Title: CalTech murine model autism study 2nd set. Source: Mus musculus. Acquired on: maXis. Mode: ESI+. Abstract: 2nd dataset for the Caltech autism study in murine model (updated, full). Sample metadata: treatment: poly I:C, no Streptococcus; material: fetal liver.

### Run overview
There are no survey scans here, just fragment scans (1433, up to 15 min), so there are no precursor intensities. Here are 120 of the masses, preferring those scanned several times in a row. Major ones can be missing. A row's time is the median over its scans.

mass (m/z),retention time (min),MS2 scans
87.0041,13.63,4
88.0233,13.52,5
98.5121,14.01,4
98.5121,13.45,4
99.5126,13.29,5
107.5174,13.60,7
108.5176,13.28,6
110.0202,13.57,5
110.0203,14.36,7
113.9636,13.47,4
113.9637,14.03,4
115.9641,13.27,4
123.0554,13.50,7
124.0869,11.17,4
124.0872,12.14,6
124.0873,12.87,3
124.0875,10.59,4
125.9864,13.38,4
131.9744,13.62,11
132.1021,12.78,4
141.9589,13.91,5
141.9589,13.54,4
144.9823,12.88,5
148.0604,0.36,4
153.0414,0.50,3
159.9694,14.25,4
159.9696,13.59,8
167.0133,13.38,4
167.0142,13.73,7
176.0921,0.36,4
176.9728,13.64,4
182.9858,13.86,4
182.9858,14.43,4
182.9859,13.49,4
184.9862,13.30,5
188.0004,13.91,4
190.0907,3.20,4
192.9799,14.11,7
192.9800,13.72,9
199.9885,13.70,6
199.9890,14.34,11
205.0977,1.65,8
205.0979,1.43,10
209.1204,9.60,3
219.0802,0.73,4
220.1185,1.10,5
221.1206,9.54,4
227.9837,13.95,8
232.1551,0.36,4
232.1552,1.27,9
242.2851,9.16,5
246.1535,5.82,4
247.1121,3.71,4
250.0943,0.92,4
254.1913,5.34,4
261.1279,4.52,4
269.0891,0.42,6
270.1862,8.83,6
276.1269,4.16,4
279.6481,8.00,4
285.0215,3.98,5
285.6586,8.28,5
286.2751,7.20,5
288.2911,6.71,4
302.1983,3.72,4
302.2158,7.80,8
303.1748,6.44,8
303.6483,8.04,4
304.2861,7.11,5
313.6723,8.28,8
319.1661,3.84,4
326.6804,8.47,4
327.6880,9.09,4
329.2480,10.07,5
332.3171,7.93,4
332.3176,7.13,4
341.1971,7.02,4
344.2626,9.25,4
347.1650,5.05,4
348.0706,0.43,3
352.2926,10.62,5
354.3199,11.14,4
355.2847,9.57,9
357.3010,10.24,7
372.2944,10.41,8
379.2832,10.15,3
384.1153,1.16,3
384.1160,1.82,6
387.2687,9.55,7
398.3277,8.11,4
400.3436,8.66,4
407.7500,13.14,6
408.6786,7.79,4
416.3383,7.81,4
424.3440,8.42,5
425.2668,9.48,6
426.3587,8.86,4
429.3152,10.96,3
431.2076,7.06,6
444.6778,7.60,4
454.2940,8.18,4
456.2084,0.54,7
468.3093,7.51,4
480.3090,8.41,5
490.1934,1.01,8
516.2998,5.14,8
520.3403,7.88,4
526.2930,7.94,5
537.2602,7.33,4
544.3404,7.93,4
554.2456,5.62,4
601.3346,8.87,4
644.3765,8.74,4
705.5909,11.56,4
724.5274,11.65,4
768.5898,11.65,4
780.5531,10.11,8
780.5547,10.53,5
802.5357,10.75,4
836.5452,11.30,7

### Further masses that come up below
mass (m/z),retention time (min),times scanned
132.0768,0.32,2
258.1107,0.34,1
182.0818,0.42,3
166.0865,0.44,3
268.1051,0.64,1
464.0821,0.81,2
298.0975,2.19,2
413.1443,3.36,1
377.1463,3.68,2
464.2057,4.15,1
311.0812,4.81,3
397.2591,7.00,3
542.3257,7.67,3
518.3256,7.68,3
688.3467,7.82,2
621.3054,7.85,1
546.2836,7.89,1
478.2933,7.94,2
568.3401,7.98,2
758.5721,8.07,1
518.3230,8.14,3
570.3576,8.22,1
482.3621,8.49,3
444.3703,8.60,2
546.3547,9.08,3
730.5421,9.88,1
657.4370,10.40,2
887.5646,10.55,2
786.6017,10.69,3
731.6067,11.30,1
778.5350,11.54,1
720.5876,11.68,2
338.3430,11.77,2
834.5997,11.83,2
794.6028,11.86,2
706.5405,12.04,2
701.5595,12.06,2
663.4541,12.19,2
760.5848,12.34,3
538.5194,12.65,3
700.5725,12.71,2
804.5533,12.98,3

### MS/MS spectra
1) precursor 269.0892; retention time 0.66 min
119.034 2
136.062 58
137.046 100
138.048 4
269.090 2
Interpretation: C10H12N4O5, seen as [M+H]+; assigned to Inosine, O=c1nc[nH]c2c1ncn2C1OC(CO)C(O)C1O. (p = 0.91). Likely class: Purine nucleosides.
Peaks: 269.090 precursor; 137.046 C5H5N4O+ (piece *n1cnc2c(=O)nc[nH]c21); 136.062 C7H8N2O+•
Structure candidates for C10H12N4O5 [M+H]+, most likely first: Inosine, O=c1nc[nH]c2c1ncn2C1OC(CO)C(O)C1O (0.91); something else (0.09)

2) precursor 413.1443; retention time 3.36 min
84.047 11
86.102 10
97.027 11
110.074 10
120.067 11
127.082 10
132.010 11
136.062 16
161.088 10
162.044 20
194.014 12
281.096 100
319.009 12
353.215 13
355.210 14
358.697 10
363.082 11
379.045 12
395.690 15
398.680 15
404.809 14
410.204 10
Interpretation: [M+H]+ of C15H20N6O8; best candidate, uncertain: N6-Threonylcarbamoyladenosine, CC(O)C(NC(=O)Nc1ncnc2c1ncn2C1OC(CO)C(O)C1O)C(=O)O.

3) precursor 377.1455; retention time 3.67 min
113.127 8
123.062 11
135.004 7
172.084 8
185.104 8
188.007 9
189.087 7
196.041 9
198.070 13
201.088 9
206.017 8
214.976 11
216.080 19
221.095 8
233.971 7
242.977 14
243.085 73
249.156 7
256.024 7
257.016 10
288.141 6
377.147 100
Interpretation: [M+H]+ of C17H20N4O6; best candidate, uncertain: Riboflavin, Cc1cc2nc3c(=O)[nH]c(=O)nc-3n(CC(O)C(O)C(O)CO)c2cc1C. (p = 0.56). Likely class: Pteridines and derivatives.
Peaks: 377.147 precursor; 216.080 C16H10N+; 201.088 C8H13N2O4+; 189.087 C7H13N2O4+; 188.007 C5H4N2O6+•; 185.104 C7H13N4O2+; 135.004 C2H3N2O5+
Structure candidates for C17H20N4O6 [M+H]+, most likely first: Riboflavin, Cc1cc2nc3c(=O)[nH]c(=O)nc-3n(CC(O)C(O)C(O)CO)c2cc1C (0.56); Cc1ccc2c(nc3c(=O)[nH]c(=O)nc-3n2CC(O)C(O)C(O)CO)c1C (0.11); something else (0.33)

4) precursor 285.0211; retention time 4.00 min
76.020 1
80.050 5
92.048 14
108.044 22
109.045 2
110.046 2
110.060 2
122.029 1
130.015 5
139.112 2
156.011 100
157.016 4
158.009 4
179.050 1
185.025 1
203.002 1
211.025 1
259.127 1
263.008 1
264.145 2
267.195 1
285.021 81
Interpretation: [M+H]+ of Sulfachloropyridazine (C10H9ClN4O2S); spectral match. c1(Cl)ccc(NS(=O)(=O)c2ccc(N)cc2)nn1 The spectrum does not separate it from Sulfaclozine (Nc1ccc(S(=O)(=O)Nc2cncc(Cl)n2)cc1). Belongs to Benzenoids / Benzene and substituted derivatives.
Peaks: 285.021 precursor; 156.011 C6H6NO2S+; 110.060 C6H8NO+; 108.044 C6H6NO+; 92.048 C6H6N+

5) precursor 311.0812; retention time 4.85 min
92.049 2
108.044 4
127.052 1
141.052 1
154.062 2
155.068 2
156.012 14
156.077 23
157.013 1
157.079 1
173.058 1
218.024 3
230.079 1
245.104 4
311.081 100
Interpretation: Neutral formula C12H14N4O4S ([M+H]+); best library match Sulfadimethoxine, SMILES COc1cc(NS(=O)(=O)c2ccc(N)cc2)nc(OC)n1. Alternative with the same formula: Sulfadoxine (COc1ncnc(NS(=O)(=O)c2ccc(N)cc2)c1OC). (Benzenoids / Benzene and substituted derivatives).
Peaks: 311.081 precursor; 245.104 C12H13N4O2+; 218.024 C6H8N3O4S+; 156.077 C6H10N3O2+; 156.012 C6H6NO2S+; 154.062 C6H8N3O2+; 108.044 C6H6NO+; 92.049 C6H6N+

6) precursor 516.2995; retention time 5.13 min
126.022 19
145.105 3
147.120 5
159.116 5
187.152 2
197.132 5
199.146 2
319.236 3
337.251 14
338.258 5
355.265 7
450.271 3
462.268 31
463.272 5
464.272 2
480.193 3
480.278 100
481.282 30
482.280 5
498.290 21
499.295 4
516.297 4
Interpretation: Putatively taurohyocholic acid (C26H45NO7S, [M+H]+): CC(CCC(=O)NCCS(=O)(=O)O)C1CCC2C3C(O)C(O)C4CC(O)CCC4(C)C3CCC12C.
Peaks: 516.297 precursor; 498.290 C26H44NO6S+; 480.278 C26H42NO5S+; 462.268 C26H40NO4S+; 355.265 C21H39O2S+; 337.251 C24H33O+; 126.022 C2H8NO3S+

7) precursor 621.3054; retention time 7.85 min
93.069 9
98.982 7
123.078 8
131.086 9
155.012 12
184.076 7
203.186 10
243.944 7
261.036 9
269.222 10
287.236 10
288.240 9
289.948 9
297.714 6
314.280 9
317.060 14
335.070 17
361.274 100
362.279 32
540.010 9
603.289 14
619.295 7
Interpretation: Probably LPI 20:4, C29H49O12P, as [M+H]+. (p = 0.74).
Peaks: 603.289 C29H48O11P+; 361.274 C23H37O3+; 287.236 C20H31O+; 261.036 C6H14O9P+; 131.086 C10H11+; 93.069 C7H9+

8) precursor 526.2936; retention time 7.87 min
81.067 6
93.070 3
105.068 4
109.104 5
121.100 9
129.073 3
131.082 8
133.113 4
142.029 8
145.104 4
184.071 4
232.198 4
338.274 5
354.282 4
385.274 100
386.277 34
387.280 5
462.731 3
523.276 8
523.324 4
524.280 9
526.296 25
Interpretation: LPE 22:6, C27H44NO7P, [M+H]+; lysophosphatidylethanolamine by its class-specific fragments.
Peaks: 526.296 precursor; 385.274 C25H37O3+; 121.100 C9H13+

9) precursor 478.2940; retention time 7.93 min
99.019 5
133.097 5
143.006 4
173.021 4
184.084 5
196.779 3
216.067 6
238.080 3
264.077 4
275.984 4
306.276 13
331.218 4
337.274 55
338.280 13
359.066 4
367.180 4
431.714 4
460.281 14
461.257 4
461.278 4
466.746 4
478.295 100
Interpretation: Level 3: LPE 18:2 | C23H44NO7P | [M+H]+.
Peaks: 478.295 precursor; 460.281 C23H43NO6P+; 338.280 C17H41NO3P+; 337.274 C21H37O3+; 216.067 C12H10NO3+; 173.021 C3H10O6P+

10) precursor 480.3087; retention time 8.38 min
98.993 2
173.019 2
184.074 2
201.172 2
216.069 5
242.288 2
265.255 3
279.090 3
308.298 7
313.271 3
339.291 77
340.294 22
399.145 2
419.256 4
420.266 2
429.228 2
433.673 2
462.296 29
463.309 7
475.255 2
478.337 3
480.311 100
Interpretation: Level 3: LPE 18:1 | C23H46NO7P | [M+H]+. Double-bond position and branching are not determined.
Peaks: 480.311 precursor; 462.296 C23H45NO6P+; 419.256 C21H40O6P+; 339.291 C21H39O3+

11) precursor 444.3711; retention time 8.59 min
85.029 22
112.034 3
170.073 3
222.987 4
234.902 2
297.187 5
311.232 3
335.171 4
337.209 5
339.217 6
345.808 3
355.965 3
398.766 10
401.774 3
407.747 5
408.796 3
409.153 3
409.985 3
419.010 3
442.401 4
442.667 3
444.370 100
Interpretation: [M+H]+ of CAR 18:0;O, C25H49NO5 (rule-based lipid annotation).
Peaks: 444.370 precursor; 85.029 C4H5O2+

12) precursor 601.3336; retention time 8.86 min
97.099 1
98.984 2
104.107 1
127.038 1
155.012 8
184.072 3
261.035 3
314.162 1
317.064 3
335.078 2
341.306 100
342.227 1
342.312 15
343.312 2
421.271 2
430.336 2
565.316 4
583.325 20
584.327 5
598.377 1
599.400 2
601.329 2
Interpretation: Lipid LPI 18:0 (C27H53O12P, [M+H]+); chains and positions are not fixed. (p = 0.94).
Peaks: 601.329 precursor; 583.325 C27H52O11P+; 341.306 C21H41O3+

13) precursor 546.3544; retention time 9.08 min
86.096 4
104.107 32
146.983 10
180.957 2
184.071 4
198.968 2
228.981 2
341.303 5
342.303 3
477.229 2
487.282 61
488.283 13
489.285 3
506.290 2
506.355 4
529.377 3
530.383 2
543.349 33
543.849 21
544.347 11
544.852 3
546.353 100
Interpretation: Probably LPC 18:0, C26H54NO7P, as [M+Na]+. (p = 0.85).
Peaks: 546.353 precursor; 487.282 C23H45NaO7P+; 341.303 C21H41O3+; 146.983 C2H5NaO4P+; 104.107 C5H14NO+; 86.096 C5H12N+

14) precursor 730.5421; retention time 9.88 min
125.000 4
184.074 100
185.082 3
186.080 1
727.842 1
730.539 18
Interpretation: phosphatidylcholine; PC 32:2; C40H76NO8P; [M+H]+.
Peaks: 730.539 precursor; 125.000 C2H6O4P+

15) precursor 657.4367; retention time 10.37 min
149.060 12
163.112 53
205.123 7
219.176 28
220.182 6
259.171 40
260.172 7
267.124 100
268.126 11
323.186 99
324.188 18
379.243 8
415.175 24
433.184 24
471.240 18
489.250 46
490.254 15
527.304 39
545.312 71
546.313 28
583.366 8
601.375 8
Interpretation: Tentatively CC(C)(C)c1cc(CCC(=O)OCC(CO)(CO)COC(=O)CCc2cc(C(C)(C)C)c(O)c(C(C)(C)C)c2)cc(C(C)(C)C)c1O or a related isomer (C39H60O8, [M+H]+). (p = 0.52). Likely class: Benzene and substituted derivatives.
Peaks: 601.375 C35H53O8+; 583.366 C35H51O7+; 545.312 C31H45O8+; 489.250 C27H37O8+; 471.240 C27H35O7+; 433.184 C23H29O8+; 415.175 C23H27O7+; 323.186 C18H27O5+; 267.124 C14H19O5+; 219.176 C15H23O+; 205.123 C13H17O2+; 163.112 C11H15O+; 149.060 C9H9O2+
Structure candidates for C39H60O8 [M+H]+, most likely first: CC(C)(C)c1cc(CCC(=O)OCC(CO)(CO)COC(=O)CCc2cc(C(C)(C)C)c(O)c(C(C)(C)C)c2)cc(C(C)(C)C)c1O (0.36); CC(C)(C)c1cc(CCC(=O)OCC(C)(COC(=O)CCc2cc(C(C)(C)C)c(O)c(C(C)(C)C)c2)C(O)O)cc(C(C)(C)C)c1O (0.04); something else (0.60)

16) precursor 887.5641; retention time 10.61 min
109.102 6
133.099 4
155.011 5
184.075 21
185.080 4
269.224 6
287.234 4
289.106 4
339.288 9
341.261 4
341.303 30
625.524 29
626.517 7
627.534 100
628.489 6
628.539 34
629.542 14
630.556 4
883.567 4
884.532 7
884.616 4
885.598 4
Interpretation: A weak lead: PI 38:4, C47H83O13P, [M+H]+. (p = 0.50).
Peaks: 627.534 C41H71O4+; 341.303 C21H41O3+; 339.288 C21H39O3+; 155.011 C3H8O5P+

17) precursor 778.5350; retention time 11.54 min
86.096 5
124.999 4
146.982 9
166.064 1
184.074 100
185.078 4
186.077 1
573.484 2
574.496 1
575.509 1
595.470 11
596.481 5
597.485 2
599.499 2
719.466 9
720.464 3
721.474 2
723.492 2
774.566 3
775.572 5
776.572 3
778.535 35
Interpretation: Lipid PC 36:6 (C44H76NO8P, [M+H]+); chains and positions are not fixed. (p = 0.99).
Peaks: 778.535 precursor; 719.466 C41H68O8P+; 184.074 C5H15NO4P+; 124.999 C2H6O4P+; 86.096 C5H12N+

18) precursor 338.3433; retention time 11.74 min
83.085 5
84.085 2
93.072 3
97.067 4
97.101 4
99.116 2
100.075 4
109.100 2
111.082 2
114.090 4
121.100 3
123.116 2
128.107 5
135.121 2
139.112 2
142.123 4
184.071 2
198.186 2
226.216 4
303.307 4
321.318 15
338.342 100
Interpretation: A weak lead: FA 22:1 amide, C22H43NO, [M+H]+.

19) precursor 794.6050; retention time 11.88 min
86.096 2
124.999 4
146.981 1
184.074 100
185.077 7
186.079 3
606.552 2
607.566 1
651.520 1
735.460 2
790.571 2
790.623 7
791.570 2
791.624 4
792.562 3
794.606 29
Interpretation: [M+H]+ of PC O-38:5, C46H84NO7P (rule-based lipid annotation).
Peaks: 794.606 precursor; 184.074 C5H15NO4P+; 124.999 C2H6O4P+

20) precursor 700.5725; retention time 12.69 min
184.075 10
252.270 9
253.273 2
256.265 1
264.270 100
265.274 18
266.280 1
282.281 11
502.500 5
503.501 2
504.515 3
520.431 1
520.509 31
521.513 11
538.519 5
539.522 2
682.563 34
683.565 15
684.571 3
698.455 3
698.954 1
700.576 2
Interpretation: HexCer 18:1;O2/16:0, C40H77NO8, [M+H]+; hexosylceramide by its class-specific fragments. Double-bond positions are not determined.
Peaks: 700.576 precursor; 682.563 C40H76NO7+; 538.519 C34H68NO3+; 520.509 C34H66NO2+; 502.500 C34H64NO+; 282.281 C18H36NO+; 264.270 C18H34N+

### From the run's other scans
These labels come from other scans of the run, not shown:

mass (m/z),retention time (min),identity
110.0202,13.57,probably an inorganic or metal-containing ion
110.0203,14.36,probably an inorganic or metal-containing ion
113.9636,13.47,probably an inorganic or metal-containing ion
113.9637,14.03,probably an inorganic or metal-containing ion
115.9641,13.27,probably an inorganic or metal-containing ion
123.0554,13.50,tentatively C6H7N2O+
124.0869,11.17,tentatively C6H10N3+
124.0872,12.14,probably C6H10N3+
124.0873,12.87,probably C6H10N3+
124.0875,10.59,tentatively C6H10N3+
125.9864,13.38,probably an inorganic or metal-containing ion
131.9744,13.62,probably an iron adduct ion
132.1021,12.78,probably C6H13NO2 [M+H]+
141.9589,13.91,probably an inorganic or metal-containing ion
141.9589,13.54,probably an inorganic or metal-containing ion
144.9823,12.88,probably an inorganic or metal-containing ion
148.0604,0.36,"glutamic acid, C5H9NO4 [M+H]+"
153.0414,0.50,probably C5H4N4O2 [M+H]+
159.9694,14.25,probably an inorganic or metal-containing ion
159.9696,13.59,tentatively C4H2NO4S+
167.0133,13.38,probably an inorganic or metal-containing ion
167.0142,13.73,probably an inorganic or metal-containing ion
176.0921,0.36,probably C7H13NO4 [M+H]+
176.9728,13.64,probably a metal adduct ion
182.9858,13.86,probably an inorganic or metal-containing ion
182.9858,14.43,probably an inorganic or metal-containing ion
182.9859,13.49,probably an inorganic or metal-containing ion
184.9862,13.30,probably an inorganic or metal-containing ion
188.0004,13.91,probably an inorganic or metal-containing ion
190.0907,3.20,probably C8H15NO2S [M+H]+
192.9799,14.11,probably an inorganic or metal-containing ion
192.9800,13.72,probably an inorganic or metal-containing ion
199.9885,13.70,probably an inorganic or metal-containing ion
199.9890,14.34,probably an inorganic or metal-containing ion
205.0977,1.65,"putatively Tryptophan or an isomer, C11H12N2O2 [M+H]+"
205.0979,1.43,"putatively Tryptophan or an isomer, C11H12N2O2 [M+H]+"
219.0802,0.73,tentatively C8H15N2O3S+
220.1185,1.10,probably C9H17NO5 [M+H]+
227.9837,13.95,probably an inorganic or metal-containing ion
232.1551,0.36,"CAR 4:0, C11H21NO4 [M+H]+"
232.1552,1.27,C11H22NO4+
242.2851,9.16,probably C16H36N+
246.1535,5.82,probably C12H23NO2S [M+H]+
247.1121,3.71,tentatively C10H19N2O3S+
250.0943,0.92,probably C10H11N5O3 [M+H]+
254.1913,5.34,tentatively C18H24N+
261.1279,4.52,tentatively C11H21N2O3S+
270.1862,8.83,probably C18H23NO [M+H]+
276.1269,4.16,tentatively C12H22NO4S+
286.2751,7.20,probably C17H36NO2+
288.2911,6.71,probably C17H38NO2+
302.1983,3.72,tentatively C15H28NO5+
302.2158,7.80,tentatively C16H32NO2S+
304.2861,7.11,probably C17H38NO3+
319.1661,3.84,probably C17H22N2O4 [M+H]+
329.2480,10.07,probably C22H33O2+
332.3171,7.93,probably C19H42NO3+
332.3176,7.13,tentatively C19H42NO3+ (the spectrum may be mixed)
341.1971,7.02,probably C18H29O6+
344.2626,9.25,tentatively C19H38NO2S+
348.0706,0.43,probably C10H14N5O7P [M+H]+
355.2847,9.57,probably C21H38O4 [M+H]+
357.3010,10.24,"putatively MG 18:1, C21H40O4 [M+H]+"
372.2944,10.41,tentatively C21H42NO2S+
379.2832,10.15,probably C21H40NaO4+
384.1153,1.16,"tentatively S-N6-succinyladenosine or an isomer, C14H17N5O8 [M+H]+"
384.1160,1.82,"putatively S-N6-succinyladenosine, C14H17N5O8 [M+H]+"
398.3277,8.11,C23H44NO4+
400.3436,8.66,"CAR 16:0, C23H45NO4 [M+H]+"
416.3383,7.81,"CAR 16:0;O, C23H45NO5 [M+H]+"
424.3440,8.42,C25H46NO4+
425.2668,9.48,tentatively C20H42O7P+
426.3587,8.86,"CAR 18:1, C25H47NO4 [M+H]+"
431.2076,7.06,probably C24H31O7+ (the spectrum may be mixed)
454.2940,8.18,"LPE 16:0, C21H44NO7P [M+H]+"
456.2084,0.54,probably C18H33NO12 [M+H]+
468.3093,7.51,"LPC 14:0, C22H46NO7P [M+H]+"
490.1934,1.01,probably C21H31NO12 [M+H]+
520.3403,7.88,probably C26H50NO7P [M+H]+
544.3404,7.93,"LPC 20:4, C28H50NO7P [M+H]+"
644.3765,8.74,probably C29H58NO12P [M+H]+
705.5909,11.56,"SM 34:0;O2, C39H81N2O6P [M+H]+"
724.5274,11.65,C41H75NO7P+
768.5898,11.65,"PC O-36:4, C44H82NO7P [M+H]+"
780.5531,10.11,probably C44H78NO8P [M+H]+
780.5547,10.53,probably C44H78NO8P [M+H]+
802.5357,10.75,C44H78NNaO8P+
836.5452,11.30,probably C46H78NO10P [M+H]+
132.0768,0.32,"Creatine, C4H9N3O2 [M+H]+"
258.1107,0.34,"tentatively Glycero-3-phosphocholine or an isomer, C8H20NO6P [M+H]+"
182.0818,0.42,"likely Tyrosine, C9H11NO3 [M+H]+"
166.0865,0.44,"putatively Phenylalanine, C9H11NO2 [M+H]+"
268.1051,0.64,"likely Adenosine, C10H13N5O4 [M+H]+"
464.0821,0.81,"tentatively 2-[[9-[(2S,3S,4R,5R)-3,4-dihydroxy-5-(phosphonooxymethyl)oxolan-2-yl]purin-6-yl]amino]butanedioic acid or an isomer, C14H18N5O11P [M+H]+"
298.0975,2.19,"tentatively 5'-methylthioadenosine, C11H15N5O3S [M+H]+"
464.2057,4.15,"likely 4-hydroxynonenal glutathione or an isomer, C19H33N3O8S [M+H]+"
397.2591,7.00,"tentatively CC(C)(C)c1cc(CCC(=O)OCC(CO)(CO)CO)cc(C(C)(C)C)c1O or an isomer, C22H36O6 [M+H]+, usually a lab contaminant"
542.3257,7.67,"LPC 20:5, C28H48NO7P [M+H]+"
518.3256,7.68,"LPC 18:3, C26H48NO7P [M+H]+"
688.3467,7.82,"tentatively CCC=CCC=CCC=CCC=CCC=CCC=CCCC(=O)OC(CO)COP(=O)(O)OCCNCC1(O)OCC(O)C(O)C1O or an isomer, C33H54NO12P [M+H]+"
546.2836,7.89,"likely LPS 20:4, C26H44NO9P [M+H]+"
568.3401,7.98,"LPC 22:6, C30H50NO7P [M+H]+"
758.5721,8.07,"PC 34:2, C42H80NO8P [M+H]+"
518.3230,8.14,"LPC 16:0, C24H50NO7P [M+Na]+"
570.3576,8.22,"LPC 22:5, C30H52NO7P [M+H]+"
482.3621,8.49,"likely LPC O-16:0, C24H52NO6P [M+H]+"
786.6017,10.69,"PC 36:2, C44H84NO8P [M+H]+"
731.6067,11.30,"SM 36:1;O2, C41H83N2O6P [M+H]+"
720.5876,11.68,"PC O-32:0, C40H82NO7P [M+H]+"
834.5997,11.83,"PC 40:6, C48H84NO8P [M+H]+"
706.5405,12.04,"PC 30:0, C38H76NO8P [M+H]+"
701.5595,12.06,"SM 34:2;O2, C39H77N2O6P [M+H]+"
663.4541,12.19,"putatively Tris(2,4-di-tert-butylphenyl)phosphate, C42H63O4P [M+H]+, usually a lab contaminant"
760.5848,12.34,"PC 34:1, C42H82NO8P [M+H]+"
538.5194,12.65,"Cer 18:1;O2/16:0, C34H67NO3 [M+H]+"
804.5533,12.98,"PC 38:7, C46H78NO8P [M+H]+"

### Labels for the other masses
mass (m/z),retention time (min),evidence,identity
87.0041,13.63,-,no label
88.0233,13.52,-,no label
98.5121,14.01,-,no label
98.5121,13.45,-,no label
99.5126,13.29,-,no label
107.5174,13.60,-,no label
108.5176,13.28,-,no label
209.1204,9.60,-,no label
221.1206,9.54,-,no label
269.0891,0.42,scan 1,"Inosine, C10H12N4O5 [M+H]+"
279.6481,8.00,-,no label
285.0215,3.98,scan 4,"putatively Sulfachloropyridazine or an isomer, C10H9ClN4O2S [M+H]+, often an added standard"
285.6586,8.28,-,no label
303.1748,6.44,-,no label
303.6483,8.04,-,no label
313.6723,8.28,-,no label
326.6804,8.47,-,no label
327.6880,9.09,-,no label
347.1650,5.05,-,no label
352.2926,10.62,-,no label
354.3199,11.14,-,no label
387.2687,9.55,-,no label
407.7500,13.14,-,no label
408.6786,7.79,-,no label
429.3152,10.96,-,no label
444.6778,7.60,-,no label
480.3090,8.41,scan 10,"LPE 18:1, C23H46NO7P [M+H]+"
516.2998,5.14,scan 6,"putatively taurohyocholic acid, C26H45NO7S [M+H]+"
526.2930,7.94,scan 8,"LPE 22:6, C27H44NO7P [M+H]+"
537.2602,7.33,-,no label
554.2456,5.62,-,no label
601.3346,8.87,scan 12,"LPI 18:0, C27H53O12P [M+H]+"
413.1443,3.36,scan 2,"tentatively N6-Threonylcarbamoyladenosine, C15H20N6O8 [M+H]+"
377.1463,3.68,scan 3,"tentatively Riboflavin, C17H20N4O6 [M+H]+"
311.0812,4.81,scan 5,"putatively Sulfadimethoxine or an isomer, C12H14N4O4S [M+H]+, often an added standard"
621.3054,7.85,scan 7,"likely LPI 20:4, C29H49O12P [M+H]+"
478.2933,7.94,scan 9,"LPE 18:2, C23H44NO7P [M+H]+"
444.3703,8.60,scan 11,"CAR 18:0;O, C25H49NO5 [M+H]+"
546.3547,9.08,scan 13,"likely LPC 18:0, C26H54NO7P [M+Na]+"
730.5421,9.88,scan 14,"PC 32:2, C40H76NO8P [M+H]+"
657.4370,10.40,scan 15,"tentatively CC(C)(C)c1cc(CCC(=O)OCC(CO)(CO)COC(=O)CCc2cc(C(C)(C)C)c(O)c(C(C)(C)C)c2)cc(C(C)(C)C)c1O or an isomer, C39H60O8 [M+H]+, usually a lab contaminant"
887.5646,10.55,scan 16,"tentatively PI 38:4, C47H83O13P [M+H]+"
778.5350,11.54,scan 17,"PC 36:6, C44H76NO8P [M+H]+"
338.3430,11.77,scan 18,"tentatively FA 22:1 amide, C22H43NO [M+H]+, usually a lab contaminant"
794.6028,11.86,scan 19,"PC O-38:5, C46H84NO7P [M+H]+"
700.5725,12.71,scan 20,"HexCer 18:1;O2/16:0, C40H77NO8 [M+H]+"

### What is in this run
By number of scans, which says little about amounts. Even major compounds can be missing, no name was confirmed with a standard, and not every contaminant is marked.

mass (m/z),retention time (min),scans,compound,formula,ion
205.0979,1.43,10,putatively Tryptophan or an isomer,C11H12N2O2,[M+H]+
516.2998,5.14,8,putatively taurohyocholic acid,C26H45NO7S,[M+H]+
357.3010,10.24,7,putatively MG 18:1,C21H40O4,[M+H]+
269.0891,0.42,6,Inosine,C10H12N4O5,[M+H]+
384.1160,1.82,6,putatively S-N6-succinyladenosine,C14H17N5O8,[M+H]+
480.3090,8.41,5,LPE 18:1,C23H46NO7P,[M+H]+
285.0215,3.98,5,"putatively Sulfachloropyridazine or an isomer, often an added standard",C10H9ClN4O2S,[M+H]+
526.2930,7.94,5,LPE 22:6,C27H44NO7P,[M+H]+
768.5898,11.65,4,PC O-36:4,C44H82NO7P,[M+H]+
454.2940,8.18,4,LPE 16:0,C21H44NO7P,[M+H]+
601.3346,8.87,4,LPI 18:0,C27H53O12P,[M+H]+
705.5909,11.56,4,SM 34:0;O2,C39H81N2O6P,[M+H]+
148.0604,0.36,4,glutamic acid,C5H9NO4,[M+H]+
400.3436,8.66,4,CAR 16:0,C23H45NO4,[M+H]+
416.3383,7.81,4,CAR 16:0;O,C23H45NO5,[M+H]+
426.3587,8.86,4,CAR 18:1,C25H47NO4,[M+H]+
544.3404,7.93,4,LPC 20:4,C28H50NO7P,[M+H]+
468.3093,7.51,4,LPC 14:0,C22H46NO7P,[M+H]+
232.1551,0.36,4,CAR 4:0,C11H21NO4,[M+H]+
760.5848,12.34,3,PC 34:1,C42H82NO8P,[M+H]+
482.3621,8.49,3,likely LPC O-16:0,C24H52NO6P,[M+H]+
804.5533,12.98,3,PC 38:7,C46H78NO8P,[M+H]+
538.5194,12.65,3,Cer 18:1;O2/16:0,C34H67NO3,[M+H]+
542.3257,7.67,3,LPC 20:5,C28H48NO7P,[M+H]+
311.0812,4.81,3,"putatively Sulfadimethoxine or an isomer, often an added standard",C12H14N4O4S,[M+H]+
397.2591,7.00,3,"tentatively CC(C)(C)c1cc(CCC(=O)OCC(CO)(CO)CO)cc(C(C)(C)C)c1O or an isomer, usually a lab contaminant",C22H36O6,[M+H]+
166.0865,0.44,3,putatively Phenylalanine,C9H11NO2,[M+H]+
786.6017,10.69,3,PC 36:2,C44H84NO8P,[M+H]+
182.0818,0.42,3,likely Tyrosine,C9H11NO3,[M+H]+
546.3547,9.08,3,likely LPC 18:0,C26H54NO7P,[M+Na]+
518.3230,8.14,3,LPC 16:0,C24H50NO7P,[M+Na]+
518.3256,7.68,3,LPC 18:3,C26H48NO7P,[M+H]+
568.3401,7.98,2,LPC 22:6,C30H50NO7P,[M+H]+
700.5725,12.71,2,HexCer 18:1;O2/16:0,C40H77NO8,[M+H]+
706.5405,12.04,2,PC 30:0,C38H76NO8P,[M+H]+
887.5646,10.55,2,tentatively PI 38:4,C47H83O13P,[M+H]+
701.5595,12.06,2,SM 34:2;O2,C39H77N2O6P,[M+H]+
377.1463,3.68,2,tentatively Riboflavin,C17H20N4O6,[M+H]+
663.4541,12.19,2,"putatively Tris(2,4-di-tert-butylphenyl)phosphate, usually a lab contaminant",C42H63O4P,[M+H]+
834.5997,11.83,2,PC 40:6,C48H84NO8P,[M+H]+
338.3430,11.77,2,"tentatively FA 22:1 amide, usually a lab contaminant",C22H43NO,[M+H]+
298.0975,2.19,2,tentatively 5'-methylthioadenosine,C11H15N5O3S,[M+H]+
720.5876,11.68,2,PC O-32:0,C40H82NO7P,[M+H]+
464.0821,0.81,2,"tentatively 2-[[9-[(2S,3S,4R,5R)-3,4-dihydroxy-5-(phosphonooxymethyl)oxolan-2-yl]purin-6-yl]amino]butanedioic acid or an isomer",C14H18N5O11P,[M+H]+
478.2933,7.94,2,LPE 18:2,C23H44NO7P,[M+H]+
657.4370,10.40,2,"tentatively CC(C)(C)c1cc(CCC(=O)OCC(CO)(CO)COC(=O)CCc2cc(C(C)(C)C)c(O)c(C(C)(C)C)c2)cc(C(C)(C)C)c1O or an isomer, usually a lab contaminant",C39H60O8,[M+H]+
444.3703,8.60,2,CAR 18:0;O,C25H49NO5,[M+H]+
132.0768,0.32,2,Creatine,C4H9N3O2,[M+H]+
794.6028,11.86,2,PC O-38:5,C46H84NO7P,[M+H]+
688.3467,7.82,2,tentatively CCC=CCC=CCC=CCC=CCC=CCC=CCCC(=O)OC(CO)COP(=O)(O)OCCNCC1(O)OCC(O)C(O)C1O or an isomer,C33H54NO12P,[M+H]+
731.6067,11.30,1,SM 36:1;O2,C41H83N2O6P,[M+H]+
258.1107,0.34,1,tentatively Glycero-3-phosphocholine or an isomer,C8H20NO6P,[M+H]+
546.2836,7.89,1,likely LPS 20:4,C26H44NO9P,[M+H]+
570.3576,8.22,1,LPC 22:5,C30H52NO7P,[M+H]+
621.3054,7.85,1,likely LPI 20:4,C29H49O12P,[M+H]+
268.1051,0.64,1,likely Adenosine,C10H13N5O4,[M+H]+
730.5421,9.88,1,PC 32:2,C40H76NO8P,[M+H]+
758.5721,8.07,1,PC 34:2,C42H80NO8P,[M+H]+
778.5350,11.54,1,PC 36:6,C44H76NO8P,[M+H]+
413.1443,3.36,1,tentatively N6-Threonylcarbamoyladenosine,C15H20N6O8,[M+H]+
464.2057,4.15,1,likely 4-hydroxynonenal glutathione or an isomer,C19H33N3O8S,[M+H]+